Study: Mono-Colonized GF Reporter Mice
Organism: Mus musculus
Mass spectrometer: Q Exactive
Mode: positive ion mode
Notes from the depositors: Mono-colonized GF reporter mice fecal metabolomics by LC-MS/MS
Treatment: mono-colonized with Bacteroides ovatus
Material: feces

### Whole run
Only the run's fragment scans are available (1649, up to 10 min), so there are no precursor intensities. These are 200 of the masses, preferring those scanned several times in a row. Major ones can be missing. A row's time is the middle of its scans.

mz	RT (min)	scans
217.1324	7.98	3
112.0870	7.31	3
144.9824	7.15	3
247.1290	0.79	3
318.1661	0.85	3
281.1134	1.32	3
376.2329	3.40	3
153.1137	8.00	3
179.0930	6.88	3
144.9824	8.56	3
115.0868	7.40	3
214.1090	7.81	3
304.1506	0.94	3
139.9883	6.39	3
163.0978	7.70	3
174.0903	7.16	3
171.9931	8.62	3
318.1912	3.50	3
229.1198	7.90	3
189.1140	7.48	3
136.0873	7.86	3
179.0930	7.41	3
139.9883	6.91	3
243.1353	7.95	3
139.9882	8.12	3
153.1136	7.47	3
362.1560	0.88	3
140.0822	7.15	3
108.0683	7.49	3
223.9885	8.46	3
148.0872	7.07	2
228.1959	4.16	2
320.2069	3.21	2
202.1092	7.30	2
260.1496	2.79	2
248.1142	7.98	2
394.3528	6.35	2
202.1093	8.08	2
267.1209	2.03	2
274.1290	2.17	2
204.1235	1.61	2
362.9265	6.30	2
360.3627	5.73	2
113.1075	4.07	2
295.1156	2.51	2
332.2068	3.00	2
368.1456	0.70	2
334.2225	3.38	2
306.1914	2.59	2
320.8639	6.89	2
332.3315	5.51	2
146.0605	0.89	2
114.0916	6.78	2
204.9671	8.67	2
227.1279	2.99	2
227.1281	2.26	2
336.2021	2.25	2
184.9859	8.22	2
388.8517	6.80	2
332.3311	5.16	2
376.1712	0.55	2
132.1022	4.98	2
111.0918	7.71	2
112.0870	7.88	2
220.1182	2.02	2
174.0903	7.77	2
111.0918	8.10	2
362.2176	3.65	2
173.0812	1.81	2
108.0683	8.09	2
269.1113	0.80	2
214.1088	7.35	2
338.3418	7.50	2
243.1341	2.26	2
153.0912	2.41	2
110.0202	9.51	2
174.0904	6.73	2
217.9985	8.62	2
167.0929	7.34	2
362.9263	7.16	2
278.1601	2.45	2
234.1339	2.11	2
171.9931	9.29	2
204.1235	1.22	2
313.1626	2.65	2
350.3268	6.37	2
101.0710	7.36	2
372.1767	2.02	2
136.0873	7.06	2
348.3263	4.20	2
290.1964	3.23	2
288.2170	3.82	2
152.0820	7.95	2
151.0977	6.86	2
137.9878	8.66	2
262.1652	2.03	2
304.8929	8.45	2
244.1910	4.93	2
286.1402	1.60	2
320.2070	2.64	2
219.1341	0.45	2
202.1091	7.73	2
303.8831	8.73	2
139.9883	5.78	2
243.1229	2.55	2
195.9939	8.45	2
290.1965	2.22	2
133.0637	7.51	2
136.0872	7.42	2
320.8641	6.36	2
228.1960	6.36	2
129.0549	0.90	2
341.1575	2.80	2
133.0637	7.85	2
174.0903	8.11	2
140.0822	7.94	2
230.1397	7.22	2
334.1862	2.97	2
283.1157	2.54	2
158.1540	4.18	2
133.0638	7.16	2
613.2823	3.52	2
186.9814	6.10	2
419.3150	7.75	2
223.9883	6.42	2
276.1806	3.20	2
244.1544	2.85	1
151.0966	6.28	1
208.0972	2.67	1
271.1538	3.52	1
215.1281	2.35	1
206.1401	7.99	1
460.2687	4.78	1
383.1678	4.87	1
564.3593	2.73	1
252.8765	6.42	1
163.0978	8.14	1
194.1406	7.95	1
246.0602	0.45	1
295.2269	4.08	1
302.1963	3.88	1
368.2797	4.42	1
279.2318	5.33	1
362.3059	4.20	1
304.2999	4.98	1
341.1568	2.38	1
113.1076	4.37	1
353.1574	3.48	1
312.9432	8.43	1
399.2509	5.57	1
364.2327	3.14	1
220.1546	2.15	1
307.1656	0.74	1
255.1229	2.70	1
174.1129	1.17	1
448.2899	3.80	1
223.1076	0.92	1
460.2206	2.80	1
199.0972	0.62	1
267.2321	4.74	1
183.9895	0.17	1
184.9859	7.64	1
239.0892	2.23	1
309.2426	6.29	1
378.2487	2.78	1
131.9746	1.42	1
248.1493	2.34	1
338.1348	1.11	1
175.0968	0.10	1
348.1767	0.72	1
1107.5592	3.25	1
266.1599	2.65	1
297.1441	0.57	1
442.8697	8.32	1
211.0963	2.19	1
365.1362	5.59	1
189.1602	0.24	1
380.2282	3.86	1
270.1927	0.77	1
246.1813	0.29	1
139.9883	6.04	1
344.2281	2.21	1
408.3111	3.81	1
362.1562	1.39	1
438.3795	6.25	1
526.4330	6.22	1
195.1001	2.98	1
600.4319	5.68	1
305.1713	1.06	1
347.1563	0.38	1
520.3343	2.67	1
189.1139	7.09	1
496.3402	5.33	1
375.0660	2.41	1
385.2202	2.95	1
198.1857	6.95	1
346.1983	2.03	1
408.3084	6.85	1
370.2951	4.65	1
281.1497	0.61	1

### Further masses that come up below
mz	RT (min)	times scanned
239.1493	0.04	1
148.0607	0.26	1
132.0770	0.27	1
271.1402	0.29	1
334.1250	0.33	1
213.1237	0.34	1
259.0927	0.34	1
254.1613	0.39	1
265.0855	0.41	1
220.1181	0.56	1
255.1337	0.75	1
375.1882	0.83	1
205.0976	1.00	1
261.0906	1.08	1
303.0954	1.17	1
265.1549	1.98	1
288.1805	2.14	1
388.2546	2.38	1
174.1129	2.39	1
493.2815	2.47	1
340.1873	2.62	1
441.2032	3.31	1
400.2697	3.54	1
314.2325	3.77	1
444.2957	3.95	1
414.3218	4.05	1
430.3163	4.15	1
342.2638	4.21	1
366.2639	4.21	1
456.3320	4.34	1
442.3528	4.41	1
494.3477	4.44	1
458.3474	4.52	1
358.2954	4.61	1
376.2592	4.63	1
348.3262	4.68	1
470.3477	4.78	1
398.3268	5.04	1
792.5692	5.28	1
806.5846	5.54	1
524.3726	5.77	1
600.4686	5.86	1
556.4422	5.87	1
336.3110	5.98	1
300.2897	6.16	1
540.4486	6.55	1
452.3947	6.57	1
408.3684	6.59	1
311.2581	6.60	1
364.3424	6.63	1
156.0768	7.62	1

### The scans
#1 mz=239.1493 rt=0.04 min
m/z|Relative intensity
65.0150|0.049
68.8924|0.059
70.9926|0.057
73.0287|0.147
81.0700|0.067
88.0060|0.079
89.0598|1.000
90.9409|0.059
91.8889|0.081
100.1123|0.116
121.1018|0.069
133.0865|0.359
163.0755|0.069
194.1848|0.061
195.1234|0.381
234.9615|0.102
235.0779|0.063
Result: Likely pentaethylene glycol, OCCOCCOCCOCCOCCO (C10H22O6, [M+H]+). Confidence 0.83.
Candidates for C10H22O6 [M+H]+, with the chance of each: pentaethylene glycol, OCCOCCOCCOCCOCCO, p=83%; other, p=17%
Peaks: 73.0287 C3H5O2+; 81.0700 C6H9+; 89.0598 C4H9O2+ (piece *CCOCCO); 121.1018 C9H13+; 133.0865 C6H13O3+ (piece *CCOCCOCCO); 195.1234 C8H19O5+ loss of C2H4O

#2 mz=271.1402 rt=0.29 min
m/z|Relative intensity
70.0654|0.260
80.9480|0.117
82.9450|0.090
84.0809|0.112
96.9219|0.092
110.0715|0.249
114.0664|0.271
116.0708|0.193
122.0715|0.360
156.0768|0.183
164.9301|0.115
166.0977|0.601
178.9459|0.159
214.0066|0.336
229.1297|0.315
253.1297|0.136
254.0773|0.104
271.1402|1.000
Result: Tentatively CC(=O)NC(CCCNc1nc(O)c(C)[nH]1)C(=O)O (C11H18N4O4, [M+H]+). Confidence 0.57.
Candidates for C11H18N4O4 [M+H]+, with the chance of each: CC(=O)NC(CCCNc1nc(O)c(C)[nH]1)C(=O)O, p=57%; other, p=43%
Peaks: 70.0654 C4H8N+; 84.0809 C5H10N+ loss of C6H9N3O4; 110.0715 C5H8N3+ loss of C6H11NO4; 114.0664 C4H8N3O+ loss of C7H11NO3; 116.0708 C5H10NO2+ loss of C6H9N3O2; 122.0715 C6H8N3+ loss of C5H11NO4; 156.0768 C6H10N3O2+ loss of C5H9NO2; 166.0977 C8H12N3O+ loss of C3H7NO3; 229.1297 C9H17N4O3+ loss of C2H2O; 253.1297 C11H17N4O3+ loss of H2O; 271.1402 precursor

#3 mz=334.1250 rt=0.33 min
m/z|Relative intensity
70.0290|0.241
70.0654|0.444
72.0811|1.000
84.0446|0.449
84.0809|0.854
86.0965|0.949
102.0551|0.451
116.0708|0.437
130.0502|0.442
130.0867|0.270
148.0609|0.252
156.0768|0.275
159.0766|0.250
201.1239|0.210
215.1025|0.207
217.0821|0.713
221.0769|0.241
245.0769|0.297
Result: [M+H]+ of C12H19N3O8; a weak lead is Asp-Ala-Glu, CC(NC(=O)C(N)CC(=O)O)C(=O)NC(CCC(=O)O)C(=O)O or something close to it. Confidence 0.51.
Peaks: 70.0290 C3H4NO+; 70.0654 C4H8N+; 72.0811 C4H10N+; 84.0446 C4H6NO+; 84.0809 C5H10N+; 86.0965 C5H12N+; 102.0551 C4H8NO2+; 116.0708 C5H10NO2+; 130.0502 C5H8NO3+; 130.0867 C6H12NO2+; 148.0609 C5H10NO4+ loss of C7H10N2O4; 156.0768 C6H10N3O2+ loss of C6H10O6; 159.0766 C6H11N2O3+ loss of C6H9NO5; 201.1239 C9H17N2O3+ loss of C3H3NO5; 215.1025 C9H15N2O4+ loss of C3H5NO4; 217.0821 C8H13N2O5+ loss of C4H7NO3; 221.0769 C7H13N2O6+ loss of C5H7NO2; 245.0769 C9H13N2O6+ loss of C3H7NO2

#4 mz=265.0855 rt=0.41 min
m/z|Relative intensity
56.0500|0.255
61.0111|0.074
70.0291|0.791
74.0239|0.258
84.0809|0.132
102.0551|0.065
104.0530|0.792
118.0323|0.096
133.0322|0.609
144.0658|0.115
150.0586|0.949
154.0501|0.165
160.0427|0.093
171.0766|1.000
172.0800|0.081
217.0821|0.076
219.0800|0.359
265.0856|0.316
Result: Likely CSCCC(NC(=O)CC(N)C(=O)O)C(=O)O (C9H16N2O5S, [M+H]+). Confidence 0.79.
Candidates for C9H16N2O5S [M+H]+, with the chance of each: CSCCC(NC(=O)CC(N)C(=O)O)C(=O)O, p=79%; other, p=21%
Peaks: 56.0500 C3H6N+; 61.0111 C2H5S+; 70.0291 C3H4NO+ loss of C6H13NO4S; 74.0239 C2H4NO2+ loss of C7H13NO3S; 84.0809 C5H10N+ loss of C4H7NO5S; 102.0551 C4H8NO2+ loss of C5H9NO3S; 104.0530 C4H10NS+ loss of C5H7NO5; 118.0323 C4H8NOS+ loss of C5H9NO4; 133.0322 C5H9O2S+ (piece *C(CCSC)C(=O)O); 144.0658 C6H10NO3+ loss of C3H7NO2S; 150.0586 C5H12NO2S+ (piece *NC(CCSC)C(=O)O); 154.0501 C7H8NO3+; 160.0427 C6H10NO2S+ loss of C3H7NO3; 171.0766 C7H11N2O3+ loss of C2H6O2S; 217.0821 C8H13N2O5+ loss of CH4S; 219.0800 C8H15N2O3S+ loss of CH2O2; 265.0856 precursor

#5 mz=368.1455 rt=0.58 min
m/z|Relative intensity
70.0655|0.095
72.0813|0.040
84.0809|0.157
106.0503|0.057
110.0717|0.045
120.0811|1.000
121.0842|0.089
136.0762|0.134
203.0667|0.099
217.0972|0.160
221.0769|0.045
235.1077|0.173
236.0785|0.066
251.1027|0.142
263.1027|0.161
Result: Likely Phe-Asp-Ser, NC(Cc1ccccc1)C(=O)NC(CC(=O)O)C(=O)NC(CO)C(=O)O or a close isomer (C16H21N3O7, [M+H]+). Confidence 0.73. Class: Polypeptides.
Peaks: 70.0655 C4H8N+; 72.0813 C4H10N+; 84.0809 C5H10N+; 106.0503 C3H8NO3+; 110.0717 C5H8N3+; 120.0811 C8H10N+; 136.0762 C8H10NO+; 203.0667 C7H11N2O5+ loss of C9H11NO2; 217.0972 C12H13N2O2+ loss of C4H9NO5; 221.0769 C7H13N2O6+ loss of C9H9NO; 235.1077 C12H15N2O3+ loss of C4H7NO4; 251.1027 C12H15N2O4+ loss of C4H7NO3; 263.1027 C13H15N2O4+ loss of C3H7NO3

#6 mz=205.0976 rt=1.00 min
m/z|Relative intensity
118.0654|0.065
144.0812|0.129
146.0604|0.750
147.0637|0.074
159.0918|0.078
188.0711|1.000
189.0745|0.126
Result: C11H12N2O2, seen as [M+H]+. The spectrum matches Tryptophan, NC(Cc1c[nH]c2ccccc12)C(=O)O (MSI level 2). Alternative with the same formula: O=C(O)CNCc1c[nH]c2ccccc12.
Peaks: 118.0654 C8H8N+ loss of C3H5NO2; 144.0812 C10H10N+ loss of CH3NO2; 146.0604 C9H8NO+ loss of C2H5NO; 159.0918 C10H11N2+ loss of CH2O2; 188.0711 C11H10NO2+ loss of NH3

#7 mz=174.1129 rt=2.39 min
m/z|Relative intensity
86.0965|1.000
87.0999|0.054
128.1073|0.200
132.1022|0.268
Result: Neutral formula C8H15NO3 ([M+H]+); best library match N-acetyl-l-leucine, SMILES CC(=O)NC(CC(C)C)C(=O)O. No standard was run, so an isomer is possible.
Peaks: 86.0965 C5H12N+ loss of C3H4O3; 128.1073 C7H14NO+ loss of CH2O2; 132.1022 C6H14NO2+ loss of C2H2O

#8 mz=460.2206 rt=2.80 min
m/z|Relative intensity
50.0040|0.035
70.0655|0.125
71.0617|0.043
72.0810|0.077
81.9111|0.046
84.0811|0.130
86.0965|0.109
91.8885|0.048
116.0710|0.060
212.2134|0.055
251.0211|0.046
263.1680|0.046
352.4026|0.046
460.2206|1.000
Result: [M+Na]+ of C25H31N3O4; a weak lead is Dicoumaroyl Spermidine, O=C(C=Cc1ccc(O)cc1)NCCCCNCCCNC(=O)C=Cc1ccc(O)cc1 or something close to it. This ion alone may not settle the call. Confidence 0.59.
Peaks: 70.0655 C4H8N+; 72.0810 C4H10N+; 84.0811 C5H10N+; 86.0965 C5H12N+; 116.0710 C5H10NO2+; 263.1680 C19H21N+•; 460.2206 precursor

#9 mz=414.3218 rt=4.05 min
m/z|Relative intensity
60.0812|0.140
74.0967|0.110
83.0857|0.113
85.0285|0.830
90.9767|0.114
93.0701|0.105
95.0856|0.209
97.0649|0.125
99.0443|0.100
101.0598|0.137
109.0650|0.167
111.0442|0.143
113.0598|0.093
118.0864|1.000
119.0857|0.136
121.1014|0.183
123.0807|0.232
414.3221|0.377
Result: Fragments are those of a acylcarnitine. Mass fits CAR 16:1;O, C23H43NO5, as [M+H]+. The places of the oxygens and of any double bond are not determined.
Peaks: 60.0812 C3H10N+; 74.0967 C4H12N+; 83.0857 C6H11+; 85.0285 C4H5O2+; 93.0701 C7H9+; 95.0856 C7H11+; 97.0649 C6H9O+; 99.0443 C5H7O2+; 101.0598 C5H9O2+; 109.0650 C7H9O+; 111.0442 C6H7O2+; 113.0598 C6H9O2+; 118.0864 C5H12NO2+; 119.0857 C9H11+; 121.1014 C9H13+; 123.0807 C8H11O+; 414.3221 precursor

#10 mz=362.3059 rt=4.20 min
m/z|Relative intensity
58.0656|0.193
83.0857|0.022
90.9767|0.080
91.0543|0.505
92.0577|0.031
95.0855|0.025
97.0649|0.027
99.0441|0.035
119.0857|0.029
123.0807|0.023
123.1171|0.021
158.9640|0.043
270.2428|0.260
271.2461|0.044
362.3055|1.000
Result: Likely C[N+](C)(CCCCCCCCCCCCCC(=O)O)Cc1ccccc1 or a close isomer (C23H40NO2, [M]+). Confidence 0.74. Class: Benzene and substituted derivatives.
Peaks: 58.0656 C3H8N+; 83.0857 C6H11+; 91.0543 C7H7+; 95.0855 C7H11+; 97.0649 C6H9O+; 99.0441 C5H7O2+; 119.0857 C9H11+; 123.0807 C8H11O+; 123.1171 C9H15+; 270.2428 C16H32NO2+ loss of C7H8; 362.3055 precursor

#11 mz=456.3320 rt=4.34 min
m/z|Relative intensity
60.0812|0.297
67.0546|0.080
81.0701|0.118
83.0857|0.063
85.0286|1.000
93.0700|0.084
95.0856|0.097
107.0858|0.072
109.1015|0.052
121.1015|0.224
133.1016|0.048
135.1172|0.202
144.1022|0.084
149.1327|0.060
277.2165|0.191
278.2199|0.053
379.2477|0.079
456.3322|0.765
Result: CAR 18:2;O2, C25H45NO6, [M+H]+; acylcarnitine by its class-specific fragments.
Peaks: 60.0812 C3H10N+; 67.0546 C5H7+; 81.0701 C6H9+; 83.0857 C6H11+; 85.0286 C4H5O2+; 93.0700 C7H9+; 95.0856 C7H11+; 107.0858 C8H11+; 109.1015 C8H13+; 121.1015 C9H13+; 133.1016 C10H13+; 135.1172 C10H15+; 144.1022 C7H14NO2+; 149.1327 C11H17+; 277.2165 C18H29O2+ loss of C7H17NO4; 379.2477 C22H35O5+; 456.3322 precursor

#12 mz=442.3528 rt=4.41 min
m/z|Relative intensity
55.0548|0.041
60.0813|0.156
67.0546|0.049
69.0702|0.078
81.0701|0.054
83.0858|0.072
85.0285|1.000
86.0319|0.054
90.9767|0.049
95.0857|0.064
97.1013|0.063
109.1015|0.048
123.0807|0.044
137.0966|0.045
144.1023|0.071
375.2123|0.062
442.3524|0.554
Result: Lipid: CAR 18:1;O (C25H47NO5, [M+H]+). The places of the oxygens and of any double bond are not determined.
Peaks: 55.0548 C4H7+; 60.0813 C3H10N+; 67.0546 C5H7+; 69.0702 C5H9+; 81.0701 C6H9+; 83.0858 C6H11+; 85.0285 C4H5O2+; 95.0857 C7H11+; 97.1013 C7H13+; 109.1015 C8H13+; 123.0807 C8H11O+; 137.0966 C9H13O+; 144.1023 C7H14NO2+; 442.3524 precursor

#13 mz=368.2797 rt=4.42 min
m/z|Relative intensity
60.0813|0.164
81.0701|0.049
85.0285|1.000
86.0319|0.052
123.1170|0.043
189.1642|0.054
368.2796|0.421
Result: Fragments are those of a acylcarnitine. Mass fits CAR 14:2, C21H37NO4, as [M+H]+. The chain is known only by its carbons and double bonds.
Peaks: 60.0813 C3H10N+; 81.0701 C6H9+; 85.0285 C4H5O2+; 123.1170 C9H15+; 189.1642 C14H21+ loss of C7H17NO4; 368.2796 precursor

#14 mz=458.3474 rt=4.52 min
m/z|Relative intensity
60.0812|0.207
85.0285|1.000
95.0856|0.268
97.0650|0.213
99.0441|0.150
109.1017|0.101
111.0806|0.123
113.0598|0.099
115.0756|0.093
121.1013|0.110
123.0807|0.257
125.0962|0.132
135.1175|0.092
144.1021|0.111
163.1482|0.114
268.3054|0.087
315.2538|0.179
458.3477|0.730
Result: Lipid: CAR 18:1;O2 (C25H47NO6, [M+H]+).
Peaks: 60.0812 C3H10N+; 85.0285 C4H5O2+; 95.0856 C7H11+; 97.0650 C6H9O+; 99.0441 C5H7O2+; 109.1017 C8H13+; 111.0806 C7H11O+; 113.0598 C6H9O2+; 115.0756 C6H11O2+; 121.1013 C9H13+; 123.0807 C8H11O+; 125.0962 C8H13O+; 135.1175 C10H15+; 144.1021 C7H14NO2+; 163.1482 C12H19+; 315.2538 C18H35O4+ loss of C7H13NO2; 458.3477 precursor

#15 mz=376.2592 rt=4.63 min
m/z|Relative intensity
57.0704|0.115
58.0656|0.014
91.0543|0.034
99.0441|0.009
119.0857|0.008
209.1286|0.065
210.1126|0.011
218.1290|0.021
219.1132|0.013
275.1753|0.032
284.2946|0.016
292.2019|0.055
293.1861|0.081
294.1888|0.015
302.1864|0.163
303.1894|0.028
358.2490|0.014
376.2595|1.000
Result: Likely CC(C)(C)C(=O)Nc1cc(NC(=O)C(C)(C)C)cc(NC(=O)C(C)(C)C)c1 (C21H33N3O3, [M+H]+). Confidence 0.75.
Candidates for C21H33N3O3 [M+H]+, with the chance of each: CC(C)(C)C(=O)Nc1cc(NC(=O)C(C)(C)C)cc(NC(=O)C(C)(C)C)c1, p=75%; other, p=25%
Peaks: 57.0704 C4H9+ (piece *C(C)(C)C); 58.0656 C3H8N+; 91.0543 C7H7+; 99.0441 C5H7O2+; 119.0857 C9H11+; 209.1286 C11H17N2O2+ loss of C10H17NO; 210.1126 C11H16NO3+ loss of C10H18N2; 218.1290 C12H16N3O+ loss of C9H18O2; 219.1132 C12H15N2O2+ loss of C9H19NO; 275.1753 C16H23N2O2+ (piece *c1cc(NC(=O)C(C)(C)C)cc(NC(=O)C(C)(C)C)c1); 292.2019 C16H26N3O2+ (piece *Nc1cc(NC(=O)C(C)(C)C)cc(NC(=O)C(C)(C)C)c1); 293.1861 C16H25N2O3+ loss of C5H9N; 302.1864 C17H24N3O2+ loss of C4H10O; 358.2490 C21H32N3O2+ loss of H2O; 376.2595 precursor

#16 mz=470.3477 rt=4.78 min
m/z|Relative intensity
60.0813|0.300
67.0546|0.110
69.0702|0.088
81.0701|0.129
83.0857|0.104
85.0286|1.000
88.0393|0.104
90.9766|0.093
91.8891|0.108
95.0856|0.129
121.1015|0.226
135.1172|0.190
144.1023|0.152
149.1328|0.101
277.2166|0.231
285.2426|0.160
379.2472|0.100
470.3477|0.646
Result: CAR 19:2;O2, C26H47NO6, [M+H]+; acylcarnitine by its class-specific fragments.
Peaks: 60.0813 C3H10N+; 67.0546 C5H7+; 69.0702 C5H9+; 81.0701 C6H9+; 83.0857 C6H11+; 85.0286 C4H5O2+; 88.0393 C3H6NO2+; 95.0856 C7H11+; 121.1015 C9H13+; 135.1172 C10H15+; 144.1023 C7H14NO2+; 149.1328 C11H17+; 277.2166 C18H29O2+ loss of C8H19NO4; 285.2426 C17H33O3+ loss of C9H15NO3; 470.3477 precursor

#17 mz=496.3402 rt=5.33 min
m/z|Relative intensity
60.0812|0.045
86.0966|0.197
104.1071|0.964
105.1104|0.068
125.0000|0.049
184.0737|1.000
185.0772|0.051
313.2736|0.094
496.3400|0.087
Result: lysophosphatidylcholine; LPC 16:0; C24H50NO7P; [M+H]+.
Peaks: 60.0812 C3H10N+; 86.0966 C5H12N+; 104.1071 C5H14NO+; 125.0000 C2H6O4P+; 184.0737 C5H15NO4P+; 313.2736 C19H37O3+ loss of C5H14NO4P; 496.3400 precursor

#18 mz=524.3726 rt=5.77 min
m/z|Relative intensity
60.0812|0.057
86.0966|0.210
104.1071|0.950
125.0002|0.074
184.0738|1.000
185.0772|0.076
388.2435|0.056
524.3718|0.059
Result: LPC 18:0, C26H54NO7P, [M+H]+; lysophosphatidylcholine by its class-specific fragments.
Peaks: 60.0812 C3H10N+; 86.0966 C5H12N+; 104.1071 C5H14NO+; 125.0002 C2H6O4P+; 184.0738 C5H15NO4P+; 524.3718 precursor

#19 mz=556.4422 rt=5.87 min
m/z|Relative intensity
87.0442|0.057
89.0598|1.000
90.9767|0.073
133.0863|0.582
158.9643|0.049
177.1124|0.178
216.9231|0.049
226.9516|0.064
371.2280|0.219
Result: Likely Octaethylene glycol monododecyl ether, CCCCCCCCCCCCOCCOCCOCCOCCOCCOCCOCCOCCO or a close isomer (C28H58O9, [M+NH4]+). Confidence 0.72.
Peaks: 87.0442 C4H7O2+; 89.0598 C4H9O2+; 133.0863 C6H13O3+; 177.1124 C8H17O4+; 371.2280 C16H35O9+ loss of C12H27N

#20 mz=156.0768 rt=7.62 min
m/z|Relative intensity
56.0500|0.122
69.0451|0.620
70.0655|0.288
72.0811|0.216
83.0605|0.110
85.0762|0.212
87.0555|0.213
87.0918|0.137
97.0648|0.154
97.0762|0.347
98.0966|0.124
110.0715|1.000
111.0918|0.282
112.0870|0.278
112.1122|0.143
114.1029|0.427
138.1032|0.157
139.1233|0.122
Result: Tentatively histidine, NC(Cc1c[nH]cn1)C(=O)O (C6H9N3O2, [M+H]+). Confidence 0.62.
Candidates for C6H9N3O2 [M+H]+, with the chance of each: histidine, NC(Cc1c[nH]cn1)C(=O)O, p=62%; other, p=38%
Peaks: 56.0500 C3H6N+ loss of C3H4N2O2; 69.0451 C3H5N2+ loss of C3H5NO2; 70.0655 C4H8N+ loss of C2H2N2O2; 72.0811 C4H10N+ loss of C2N2O2; 83.0605 C4H7N2+ loss of C2H3NO2; 85.0762 C4H9N2+ loss of C2HNO2; 87.0555 C3H7N2O+ loss of C3H3NO; 97.0762 C5H9N2+ loss of CHNO2; 110.0715 C5H8N3+ loss of CH2O2; 112.0870 C5H10N3+ loss of CO2

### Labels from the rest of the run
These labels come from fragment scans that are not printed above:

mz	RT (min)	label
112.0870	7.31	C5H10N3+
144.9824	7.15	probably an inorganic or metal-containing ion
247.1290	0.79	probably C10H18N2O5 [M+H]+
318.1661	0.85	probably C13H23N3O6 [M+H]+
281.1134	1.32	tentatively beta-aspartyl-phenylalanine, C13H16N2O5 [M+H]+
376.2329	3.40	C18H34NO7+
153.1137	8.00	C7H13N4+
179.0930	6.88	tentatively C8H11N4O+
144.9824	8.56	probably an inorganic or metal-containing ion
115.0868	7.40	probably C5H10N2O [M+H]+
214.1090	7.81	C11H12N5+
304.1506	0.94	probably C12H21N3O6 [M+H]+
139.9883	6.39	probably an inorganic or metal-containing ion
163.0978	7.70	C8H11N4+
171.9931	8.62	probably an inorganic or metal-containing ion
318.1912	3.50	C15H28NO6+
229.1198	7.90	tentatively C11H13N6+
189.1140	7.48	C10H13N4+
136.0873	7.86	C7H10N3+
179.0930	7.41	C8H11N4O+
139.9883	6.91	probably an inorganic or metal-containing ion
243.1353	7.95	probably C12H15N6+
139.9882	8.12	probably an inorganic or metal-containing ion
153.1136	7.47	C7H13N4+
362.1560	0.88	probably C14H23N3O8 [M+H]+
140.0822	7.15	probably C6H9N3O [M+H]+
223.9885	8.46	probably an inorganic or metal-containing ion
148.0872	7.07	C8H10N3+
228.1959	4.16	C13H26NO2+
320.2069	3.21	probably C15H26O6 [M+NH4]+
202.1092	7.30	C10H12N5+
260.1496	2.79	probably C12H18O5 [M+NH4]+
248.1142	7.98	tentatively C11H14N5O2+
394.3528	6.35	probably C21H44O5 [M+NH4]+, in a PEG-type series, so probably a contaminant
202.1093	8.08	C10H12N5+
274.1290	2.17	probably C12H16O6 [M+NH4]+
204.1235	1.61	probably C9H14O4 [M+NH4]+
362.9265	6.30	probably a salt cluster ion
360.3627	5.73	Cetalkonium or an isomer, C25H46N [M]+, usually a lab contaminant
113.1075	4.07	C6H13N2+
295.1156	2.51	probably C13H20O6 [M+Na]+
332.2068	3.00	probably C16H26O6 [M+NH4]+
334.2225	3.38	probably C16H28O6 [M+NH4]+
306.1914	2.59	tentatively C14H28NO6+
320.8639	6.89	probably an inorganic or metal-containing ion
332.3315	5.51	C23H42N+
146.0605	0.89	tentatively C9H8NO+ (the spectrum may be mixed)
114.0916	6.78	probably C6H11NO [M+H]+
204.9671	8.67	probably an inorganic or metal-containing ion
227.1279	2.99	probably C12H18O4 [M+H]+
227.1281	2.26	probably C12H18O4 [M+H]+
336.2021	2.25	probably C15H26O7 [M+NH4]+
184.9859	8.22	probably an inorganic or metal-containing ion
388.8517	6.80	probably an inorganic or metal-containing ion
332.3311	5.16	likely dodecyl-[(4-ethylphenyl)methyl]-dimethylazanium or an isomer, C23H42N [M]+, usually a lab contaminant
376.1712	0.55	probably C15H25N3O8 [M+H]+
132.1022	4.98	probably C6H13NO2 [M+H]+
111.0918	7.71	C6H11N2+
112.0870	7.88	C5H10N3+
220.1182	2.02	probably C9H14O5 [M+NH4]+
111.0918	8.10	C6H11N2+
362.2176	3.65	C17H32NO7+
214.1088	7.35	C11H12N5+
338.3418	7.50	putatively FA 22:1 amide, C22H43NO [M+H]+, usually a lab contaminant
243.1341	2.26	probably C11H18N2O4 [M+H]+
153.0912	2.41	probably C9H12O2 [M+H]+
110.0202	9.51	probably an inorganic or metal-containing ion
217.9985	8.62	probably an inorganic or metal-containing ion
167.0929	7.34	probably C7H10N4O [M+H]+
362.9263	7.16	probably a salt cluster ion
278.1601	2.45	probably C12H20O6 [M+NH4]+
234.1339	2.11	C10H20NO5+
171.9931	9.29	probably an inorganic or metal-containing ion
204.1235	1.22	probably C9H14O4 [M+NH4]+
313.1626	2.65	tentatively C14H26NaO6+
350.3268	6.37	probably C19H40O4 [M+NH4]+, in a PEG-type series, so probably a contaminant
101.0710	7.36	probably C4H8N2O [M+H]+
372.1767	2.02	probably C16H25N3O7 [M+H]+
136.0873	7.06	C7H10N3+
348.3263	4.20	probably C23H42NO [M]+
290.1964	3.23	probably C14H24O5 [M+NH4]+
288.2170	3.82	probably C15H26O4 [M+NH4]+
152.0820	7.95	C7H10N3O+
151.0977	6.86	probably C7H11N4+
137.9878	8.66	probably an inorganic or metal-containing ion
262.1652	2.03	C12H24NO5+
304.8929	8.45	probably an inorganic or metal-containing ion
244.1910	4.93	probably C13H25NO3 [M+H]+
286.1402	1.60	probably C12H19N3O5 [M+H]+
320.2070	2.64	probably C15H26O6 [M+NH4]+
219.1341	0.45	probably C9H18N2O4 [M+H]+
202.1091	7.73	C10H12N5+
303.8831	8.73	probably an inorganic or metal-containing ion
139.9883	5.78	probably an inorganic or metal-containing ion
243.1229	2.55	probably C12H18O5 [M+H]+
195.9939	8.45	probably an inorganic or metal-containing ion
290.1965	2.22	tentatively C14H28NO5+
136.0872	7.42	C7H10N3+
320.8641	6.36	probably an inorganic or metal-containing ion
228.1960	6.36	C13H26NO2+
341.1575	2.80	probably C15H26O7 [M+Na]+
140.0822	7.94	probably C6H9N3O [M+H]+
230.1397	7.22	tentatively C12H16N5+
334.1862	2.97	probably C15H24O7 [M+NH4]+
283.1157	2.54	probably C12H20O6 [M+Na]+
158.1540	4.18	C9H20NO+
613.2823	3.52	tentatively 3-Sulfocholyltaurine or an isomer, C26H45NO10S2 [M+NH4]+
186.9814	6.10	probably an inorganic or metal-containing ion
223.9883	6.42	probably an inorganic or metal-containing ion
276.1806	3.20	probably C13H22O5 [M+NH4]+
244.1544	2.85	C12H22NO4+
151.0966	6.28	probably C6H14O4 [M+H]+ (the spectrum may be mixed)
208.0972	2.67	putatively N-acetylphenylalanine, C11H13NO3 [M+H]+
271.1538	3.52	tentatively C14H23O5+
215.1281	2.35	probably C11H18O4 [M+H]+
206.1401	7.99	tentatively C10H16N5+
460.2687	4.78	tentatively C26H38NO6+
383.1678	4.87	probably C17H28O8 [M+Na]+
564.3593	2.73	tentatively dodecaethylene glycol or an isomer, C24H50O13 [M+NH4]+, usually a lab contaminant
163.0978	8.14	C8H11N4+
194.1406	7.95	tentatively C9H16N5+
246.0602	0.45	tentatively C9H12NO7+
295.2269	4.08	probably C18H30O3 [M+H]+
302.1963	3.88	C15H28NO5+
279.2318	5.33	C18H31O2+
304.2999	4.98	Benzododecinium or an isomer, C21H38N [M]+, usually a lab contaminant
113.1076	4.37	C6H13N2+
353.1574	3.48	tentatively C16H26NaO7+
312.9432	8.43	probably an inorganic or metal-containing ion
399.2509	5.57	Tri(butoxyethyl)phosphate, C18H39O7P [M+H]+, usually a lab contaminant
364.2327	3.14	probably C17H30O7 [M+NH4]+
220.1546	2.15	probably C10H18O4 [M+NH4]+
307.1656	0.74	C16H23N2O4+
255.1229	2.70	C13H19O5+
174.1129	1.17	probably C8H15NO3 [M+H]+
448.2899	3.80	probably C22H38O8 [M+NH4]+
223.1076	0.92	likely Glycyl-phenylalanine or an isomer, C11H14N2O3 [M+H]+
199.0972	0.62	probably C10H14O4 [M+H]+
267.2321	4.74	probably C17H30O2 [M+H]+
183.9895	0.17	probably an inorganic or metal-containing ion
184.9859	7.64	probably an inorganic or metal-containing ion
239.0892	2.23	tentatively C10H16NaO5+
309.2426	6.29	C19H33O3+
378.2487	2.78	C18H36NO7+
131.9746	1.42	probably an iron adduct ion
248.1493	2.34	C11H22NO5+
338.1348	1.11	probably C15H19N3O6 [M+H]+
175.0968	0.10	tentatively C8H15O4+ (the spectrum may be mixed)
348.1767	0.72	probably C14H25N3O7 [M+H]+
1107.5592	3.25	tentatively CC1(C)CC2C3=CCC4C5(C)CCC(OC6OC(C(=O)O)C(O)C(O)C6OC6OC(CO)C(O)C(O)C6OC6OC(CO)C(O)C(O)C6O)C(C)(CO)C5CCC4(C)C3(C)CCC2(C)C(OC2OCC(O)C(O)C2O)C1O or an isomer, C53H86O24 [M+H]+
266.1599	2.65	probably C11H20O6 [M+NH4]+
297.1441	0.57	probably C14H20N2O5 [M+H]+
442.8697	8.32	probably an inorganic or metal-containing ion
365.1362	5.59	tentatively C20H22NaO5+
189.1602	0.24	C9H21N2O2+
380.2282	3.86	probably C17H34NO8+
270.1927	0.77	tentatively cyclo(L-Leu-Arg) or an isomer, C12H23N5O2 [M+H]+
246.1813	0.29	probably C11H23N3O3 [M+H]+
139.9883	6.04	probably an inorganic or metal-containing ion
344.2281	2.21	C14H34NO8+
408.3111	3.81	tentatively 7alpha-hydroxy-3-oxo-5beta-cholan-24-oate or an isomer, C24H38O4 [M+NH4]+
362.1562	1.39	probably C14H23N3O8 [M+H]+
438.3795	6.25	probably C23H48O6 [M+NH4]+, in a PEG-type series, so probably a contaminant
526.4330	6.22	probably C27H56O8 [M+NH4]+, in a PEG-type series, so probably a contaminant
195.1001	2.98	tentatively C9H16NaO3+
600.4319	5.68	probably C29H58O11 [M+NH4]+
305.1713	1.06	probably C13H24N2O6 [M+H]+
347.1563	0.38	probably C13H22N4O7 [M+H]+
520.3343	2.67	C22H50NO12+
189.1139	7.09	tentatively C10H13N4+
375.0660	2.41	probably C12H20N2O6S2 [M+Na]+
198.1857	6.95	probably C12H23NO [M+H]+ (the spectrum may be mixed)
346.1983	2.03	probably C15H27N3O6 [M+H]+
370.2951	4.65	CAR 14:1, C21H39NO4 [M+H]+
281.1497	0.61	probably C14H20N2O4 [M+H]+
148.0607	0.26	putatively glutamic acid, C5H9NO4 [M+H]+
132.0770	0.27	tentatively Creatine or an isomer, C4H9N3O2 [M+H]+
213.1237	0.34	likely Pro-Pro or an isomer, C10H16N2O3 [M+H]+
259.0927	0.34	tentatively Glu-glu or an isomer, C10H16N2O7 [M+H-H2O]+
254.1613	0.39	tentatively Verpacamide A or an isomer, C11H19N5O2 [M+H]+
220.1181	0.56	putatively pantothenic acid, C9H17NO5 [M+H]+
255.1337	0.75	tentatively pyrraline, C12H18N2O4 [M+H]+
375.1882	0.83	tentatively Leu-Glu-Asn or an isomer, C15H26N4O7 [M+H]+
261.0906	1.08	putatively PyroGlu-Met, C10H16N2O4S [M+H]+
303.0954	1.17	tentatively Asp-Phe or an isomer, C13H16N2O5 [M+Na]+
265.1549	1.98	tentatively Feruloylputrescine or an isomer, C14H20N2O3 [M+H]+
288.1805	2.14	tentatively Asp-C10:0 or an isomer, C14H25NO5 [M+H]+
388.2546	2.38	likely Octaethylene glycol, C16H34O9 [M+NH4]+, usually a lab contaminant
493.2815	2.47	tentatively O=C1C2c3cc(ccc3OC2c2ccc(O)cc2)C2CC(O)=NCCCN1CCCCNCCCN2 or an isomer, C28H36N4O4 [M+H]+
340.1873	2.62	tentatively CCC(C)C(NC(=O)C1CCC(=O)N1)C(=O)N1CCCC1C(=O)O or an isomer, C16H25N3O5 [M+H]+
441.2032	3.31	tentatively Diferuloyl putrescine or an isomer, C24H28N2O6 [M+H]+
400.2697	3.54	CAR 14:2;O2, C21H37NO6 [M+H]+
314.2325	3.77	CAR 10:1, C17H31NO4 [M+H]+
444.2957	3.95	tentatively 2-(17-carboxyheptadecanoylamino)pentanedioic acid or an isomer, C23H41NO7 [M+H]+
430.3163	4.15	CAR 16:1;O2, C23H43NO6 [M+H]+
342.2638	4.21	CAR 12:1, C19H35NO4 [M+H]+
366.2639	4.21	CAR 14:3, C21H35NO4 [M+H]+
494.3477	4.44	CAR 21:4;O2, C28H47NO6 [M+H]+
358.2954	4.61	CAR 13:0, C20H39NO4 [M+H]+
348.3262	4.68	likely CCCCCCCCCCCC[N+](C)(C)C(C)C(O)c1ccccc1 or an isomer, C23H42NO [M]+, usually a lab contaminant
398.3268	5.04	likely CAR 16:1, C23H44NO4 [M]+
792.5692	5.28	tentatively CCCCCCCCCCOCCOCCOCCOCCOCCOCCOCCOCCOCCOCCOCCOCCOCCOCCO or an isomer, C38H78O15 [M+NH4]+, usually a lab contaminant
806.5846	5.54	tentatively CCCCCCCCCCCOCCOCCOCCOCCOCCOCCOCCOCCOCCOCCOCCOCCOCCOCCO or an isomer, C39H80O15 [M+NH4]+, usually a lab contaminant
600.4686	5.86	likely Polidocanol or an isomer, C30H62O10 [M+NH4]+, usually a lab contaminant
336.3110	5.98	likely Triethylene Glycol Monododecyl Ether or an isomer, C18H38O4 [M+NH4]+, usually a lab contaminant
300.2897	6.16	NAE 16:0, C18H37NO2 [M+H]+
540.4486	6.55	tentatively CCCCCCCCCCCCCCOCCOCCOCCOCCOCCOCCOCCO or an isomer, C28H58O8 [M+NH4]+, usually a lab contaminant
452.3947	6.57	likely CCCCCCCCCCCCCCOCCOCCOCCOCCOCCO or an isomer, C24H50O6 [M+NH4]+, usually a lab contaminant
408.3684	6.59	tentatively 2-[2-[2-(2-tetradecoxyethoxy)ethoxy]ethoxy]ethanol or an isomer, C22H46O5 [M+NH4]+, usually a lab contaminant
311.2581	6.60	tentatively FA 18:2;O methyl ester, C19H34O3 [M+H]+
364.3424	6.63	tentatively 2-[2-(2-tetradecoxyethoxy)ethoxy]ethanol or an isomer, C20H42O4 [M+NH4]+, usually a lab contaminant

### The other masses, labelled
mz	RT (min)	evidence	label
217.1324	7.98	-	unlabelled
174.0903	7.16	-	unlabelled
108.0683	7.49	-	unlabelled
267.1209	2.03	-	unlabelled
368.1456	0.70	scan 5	likely Phe-Asp-Ser or an isomer, C16H21N3O7 [M+H]+
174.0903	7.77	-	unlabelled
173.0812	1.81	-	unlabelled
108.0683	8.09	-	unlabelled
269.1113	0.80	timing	probably [M+Na]+ of the molecule that gives 247.1290 (C10H18N2O5)
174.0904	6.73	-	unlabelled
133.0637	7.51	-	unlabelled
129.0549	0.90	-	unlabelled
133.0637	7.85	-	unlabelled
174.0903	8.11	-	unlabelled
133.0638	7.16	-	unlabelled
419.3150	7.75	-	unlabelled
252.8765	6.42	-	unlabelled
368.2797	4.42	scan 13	CAR 14:2, C21H37NO4 [M+H]+
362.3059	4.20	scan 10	likely C[N+](C)(CCCCCCCCCCCCCC(=O)O)Cc1ccccc1 or an isomer, C23H40NO2 [M]+
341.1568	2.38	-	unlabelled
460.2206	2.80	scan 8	tentatively Dicoumaroyl Spermidine or an isomer, C25H31N3O4 [M+Na]+
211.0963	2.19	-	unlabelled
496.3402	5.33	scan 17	LPC 16:0, C24H50NO7P [M+H]+
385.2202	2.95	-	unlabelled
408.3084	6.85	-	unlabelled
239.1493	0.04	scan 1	likely pentaethylene glycol, C10H22O6 [M+H]+, usually a lab contaminant
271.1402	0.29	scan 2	tentatively CC(=O)NC(CCCNc1nc(O)c(C)[nH]1)C(=O)O, C11H18N4O4 [M+H]+
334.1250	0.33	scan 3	tentatively Asp-Ala-Glu or an isomer, C12H19N3O8 [M+H]+
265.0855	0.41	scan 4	likely CSCCC(NC(=O)CC(N)C(=O)O)C(=O)O, C9H16N2O5S [M+H]+
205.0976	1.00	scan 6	putatively Tryptophan or an isomer, C11H12N2O2 [M+H]+
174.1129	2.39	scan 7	putatively N-acetyl-l-leucine or an isomer, C8H15NO3 [M+H]+
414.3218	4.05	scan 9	CAR 16:1;O, C23H43NO5 [M+H]+
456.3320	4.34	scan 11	CAR 18:2;O2, C25H45NO6 [M+H]+
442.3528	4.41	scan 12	CAR 18:1;O, C25H47NO5 [M+H]+
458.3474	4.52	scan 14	CAR 18:1;O2, C25H47NO6 [M+H]+
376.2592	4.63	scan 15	likely CC(C)(C)C(=O)Nc1cc(NC(=O)C(C)(C)C)cc(NC(=O)C(C)(C)C)c1, C21H33N3O3 [M+H]+, usually a lab contaminant
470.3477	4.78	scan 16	CAR 19:2;O2, C26H47NO6 [M+H]+
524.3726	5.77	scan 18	LPC 18:0, C26H54NO7P [M+H]+
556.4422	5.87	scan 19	likely Octaethylene glycol monododecyl ether or an isomer, C28H58O9 [M+NH4]+, usually a lab contaminant
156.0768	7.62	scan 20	tentatively histidine, C6H9N3O2 [M+H]+

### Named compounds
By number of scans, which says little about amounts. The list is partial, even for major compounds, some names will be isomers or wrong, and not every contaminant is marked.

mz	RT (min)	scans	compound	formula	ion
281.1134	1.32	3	tentatively beta-aspartyl-phenylalanine	C13H16N2O5	[M+H]+
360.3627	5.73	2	Cetalkonium or an isomer, usually a lab contaminant	C25H46N	[M]+
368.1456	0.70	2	likely Phe-Asp-Ser or an isomer	C16H21N3O7	[M+H]+
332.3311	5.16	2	likely dodecyl-[(4-ethylphenyl)methyl]-dimethylazanium or an isomer, usually a lab contaminant	C23H42N	[M]+
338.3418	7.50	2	putatively FA 22:1 amide, usually a lab contaminant	C22H43NO	[M+H]+
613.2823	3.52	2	tentatively 3-Sulfocholyltaurine or an isomer	C26H45NO10S2	[M+NH4]+
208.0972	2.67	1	putatively N-acetylphenylalanine	C11H13NO3	[M+H]+
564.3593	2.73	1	tentatively dodecaethylene glycol or an isomer, usually a lab contaminant	C24H50O13	[M+NH4]+
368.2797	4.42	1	CAR 14:2	C21H37NO4	[M+H]+
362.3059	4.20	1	likely C[N+](C)(CCCCCCCCCCCCCC(=O)O)Cc1ccccc1 or an isomer	C23H40NO2	[M]+
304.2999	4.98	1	Benzododecinium or an isomer, usually a lab contaminant	C21H38N	[M]+
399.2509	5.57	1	Tri(butoxyethyl)phosphate, usually a lab contaminant	C18H39O7P	[M+H]+
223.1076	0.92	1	likely Glycyl-phenylalanine or an isomer	C11H14N2O3	[M+H]+
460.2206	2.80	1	tentatively Dicoumaroyl Spermidine or an isomer	C25H31N3O4	[M+Na]+
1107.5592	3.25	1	tentatively CC1(C)CC2C3=CCC4C5(C)CCC(OC6OC(C(=O)O)C(O)C(O)C6OC6OC(CO)C(O)C(O)C6OC6OC(CO)C(O)C(O)C6O)C(C)(CO)C5CCC4(C)C3(C)CCC2(C)C(OC2OCC(O)C(O)C2O)C1O or an isomer	C53H86O24	[M+H]+
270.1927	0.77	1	tentatively cyclo(L-Leu-Arg) or an isomer	C12H23N5O2	[M+H]+
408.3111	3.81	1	tentatively 7alpha-hydroxy-3-oxo-5beta-cholan-24-oate or an isomer	C24H38O4	[M+NH4]+
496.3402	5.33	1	LPC 16:0	C24H50NO7P	[M+H]+
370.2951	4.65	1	CAR 14:1	C21H39NO4	[M+H]+
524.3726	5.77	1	LPC 18:0	C26H54NO7P	[M+H]+
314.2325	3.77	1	CAR 10:1	C17H31NO4	[M+H]+
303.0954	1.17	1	tentatively Asp-Phe or an isomer	C13H16N2O5	[M+Na]+
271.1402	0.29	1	tentatively CC(=O)NC(CCCNc1nc(O)c(C)[nH]1)C(=O)O	C11H18N4O4	[M+H]+
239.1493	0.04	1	likely pentaethylene glycol, usually a lab contaminant	C10H22O6	[M+H]+
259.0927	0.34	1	tentatively Glu-glu or an isomer	C10H16N2O7	[M+H-H2O]+
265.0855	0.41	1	likely CSCCC(NC(=O)CC(N)C(=O)O)C(=O)O	C9H16N2O5S	[M+H]+
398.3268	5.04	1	likely CAR 16:1	C23H44NO4	[M]+
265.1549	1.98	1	tentatively Feruloylputrescine or an isomer	C14H20N2O3	[M+H]+
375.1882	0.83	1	tentatively Leu-Glu-Asn or an isomer	C15H26N4O7	[M+H]+
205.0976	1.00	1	putatively Tryptophan or an isomer	C11H12N2O2	[M+H]+
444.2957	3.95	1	tentatively 2-(17-carboxyheptadecanoylamino)pentanedioic acid or an isomer	C23H41NO7	[M+H]+
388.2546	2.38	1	likely Octaethylene glycol, usually a lab contaminant	C16H34O9	[M+NH4]+
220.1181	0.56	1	putatively pantothenic acid	C9H17NO5	[M+H]+
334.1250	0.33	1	tentatively Asp-Ala-Glu or an isomer	C12H19N3O8	[M+H]+
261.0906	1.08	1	putatively PyroGlu-Met	C10H16N2O4S	[M+H]+
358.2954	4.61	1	CAR 13:0	C20H39NO4	[M+H]+
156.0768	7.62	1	tentatively histidine	C6H9N3O2	[M+H]+
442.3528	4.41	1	CAR 18:1;O	C25H47NO5	[M+H]+
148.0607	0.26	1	putatively glutamic acid	C5H9NO4	[M+H]+
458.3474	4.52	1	CAR 18:1;O2	C25H47NO6	[M+H]+
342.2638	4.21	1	CAR 12:1	C19H35NO4	[M+H]+
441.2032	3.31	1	tentatively Diferuloyl putrescine or an isomer	C24H28N2O6	[M+H]+
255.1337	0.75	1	tentatively pyrraline	C12H18N2O4	[M+H]+
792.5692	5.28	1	tentatively CCCCCCCCCCOCCOCCOCCOCCOCCOCCOCCOCCOCCOCCOCCOCCOCCOCCO or an isomer, usually a lab contaminant	C38H78O15	[M+NH4]+
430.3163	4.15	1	CAR 16:1;O2	C23H43NO6	[M+H]+
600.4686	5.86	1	likely Polidocanol or an isomer, usually a lab contaminant	C30H62O10	[M+NH4]+
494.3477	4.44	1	CAR 21:4;O2	C28H47NO6	[M+H]+
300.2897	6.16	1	NAE 16:0	C18H37NO2	[M+H]+
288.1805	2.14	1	tentatively Asp-C10:0 or an isomer	C14H25NO5	[M+H]+
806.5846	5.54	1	tentatively CCCCCCCCCCCOCCOCCOCCOCCOCCOCCOCCOCCOCCOCCOCCOCCOCCOCCO or an isomer, usually a lab contaminant	C39H80O15	[M+NH4]+
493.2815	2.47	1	tentatively O=C1C2c3cc(ccc3OC2c2ccc(O)cc2)C2CC(O)=NCCCN1CCCCNCCCN2 or an isomer	C28H36N4O4	[M+H]+
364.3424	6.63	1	tentatively 2-[2-(2-tetradecoxyethoxy)ethoxy]ethanol or an isomer, usually a lab contaminant	C20H42O4	[M+NH4]+
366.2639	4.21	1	CAR 14:3	C21H35NO4	[M+H]+
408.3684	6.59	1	tentatively 2-[2-[2-(2-tetradecoxyethoxy)ethoxy]ethoxy]ethanol or an isomer, usually a lab contaminant	C22H46O5	[M+NH4]+
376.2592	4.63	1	likely CC(C)(C)C(=O)Nc1cc(NC(=O)C(C)(C)C)cc(NC(=O)C(C)(C)C)c1, usually a lab contaminant	C21H33N3O3	[M+H]+
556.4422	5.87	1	likely Octaethylene glycol monododecyl ether or an isomer, usually a lab contaminant	C28H58O9	[M+NH4]+
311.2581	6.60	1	tentatively FA 18:2;O methyl ester	C19H34O3	[M+H]+
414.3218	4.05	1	CAR 16:1;O	C23H43NO5	[M+H]+
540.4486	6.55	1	tentatively CCCCCCCCCCCCCCOCCOCCOCCOCCOCCOCCOCCO or an isomer, usually a lab contaminant	C28H58O8	[M+NH4]+
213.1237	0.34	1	likely Pro-Pro or an isomer	C10H16N2O3	[M+H]+
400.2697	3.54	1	CAR 14:2;O2	C21H37NO6	[M+H]+
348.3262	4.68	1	likely CCCCCCCCCCCC[N+](C)(C)C(C)C(O)c1ccccc1 or an isomer, usually a lab contaminant	C23H42NO	[M]+
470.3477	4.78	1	CAR 19:2;O2	C26H47NO6	[M+H]+
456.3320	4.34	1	CAR 18:2;O2	C25H45NO6	[M+H]+
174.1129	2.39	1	putatively N-acetyl-l-leucine or an isomer	C8H15NO3	[M+H]+
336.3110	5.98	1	likely Triethylene Glycol Monododecyl Ether or an isomer, usually a lab contaminant	C18H38O4	[M+NH4]+
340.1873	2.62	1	tentatively CCC(C)C(NC(=O)C1CCC(=O)N1)C(=O)N1CCCC1C(=O)O or an isomer	C16H25N3O5	[M+H]+
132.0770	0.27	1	tentatively Creatine or an isomer	C4H9N3O2	[M+H]+
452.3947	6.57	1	likely CCCCCCCCCCCCCCOCCOCCOCCOCCOCCO or an isomer, usually a lab contaminant	C24H50O6	[M+NH4]+
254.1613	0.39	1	tentatively Verpacamide A or an isomer	C11H19N5O2	[M+H]+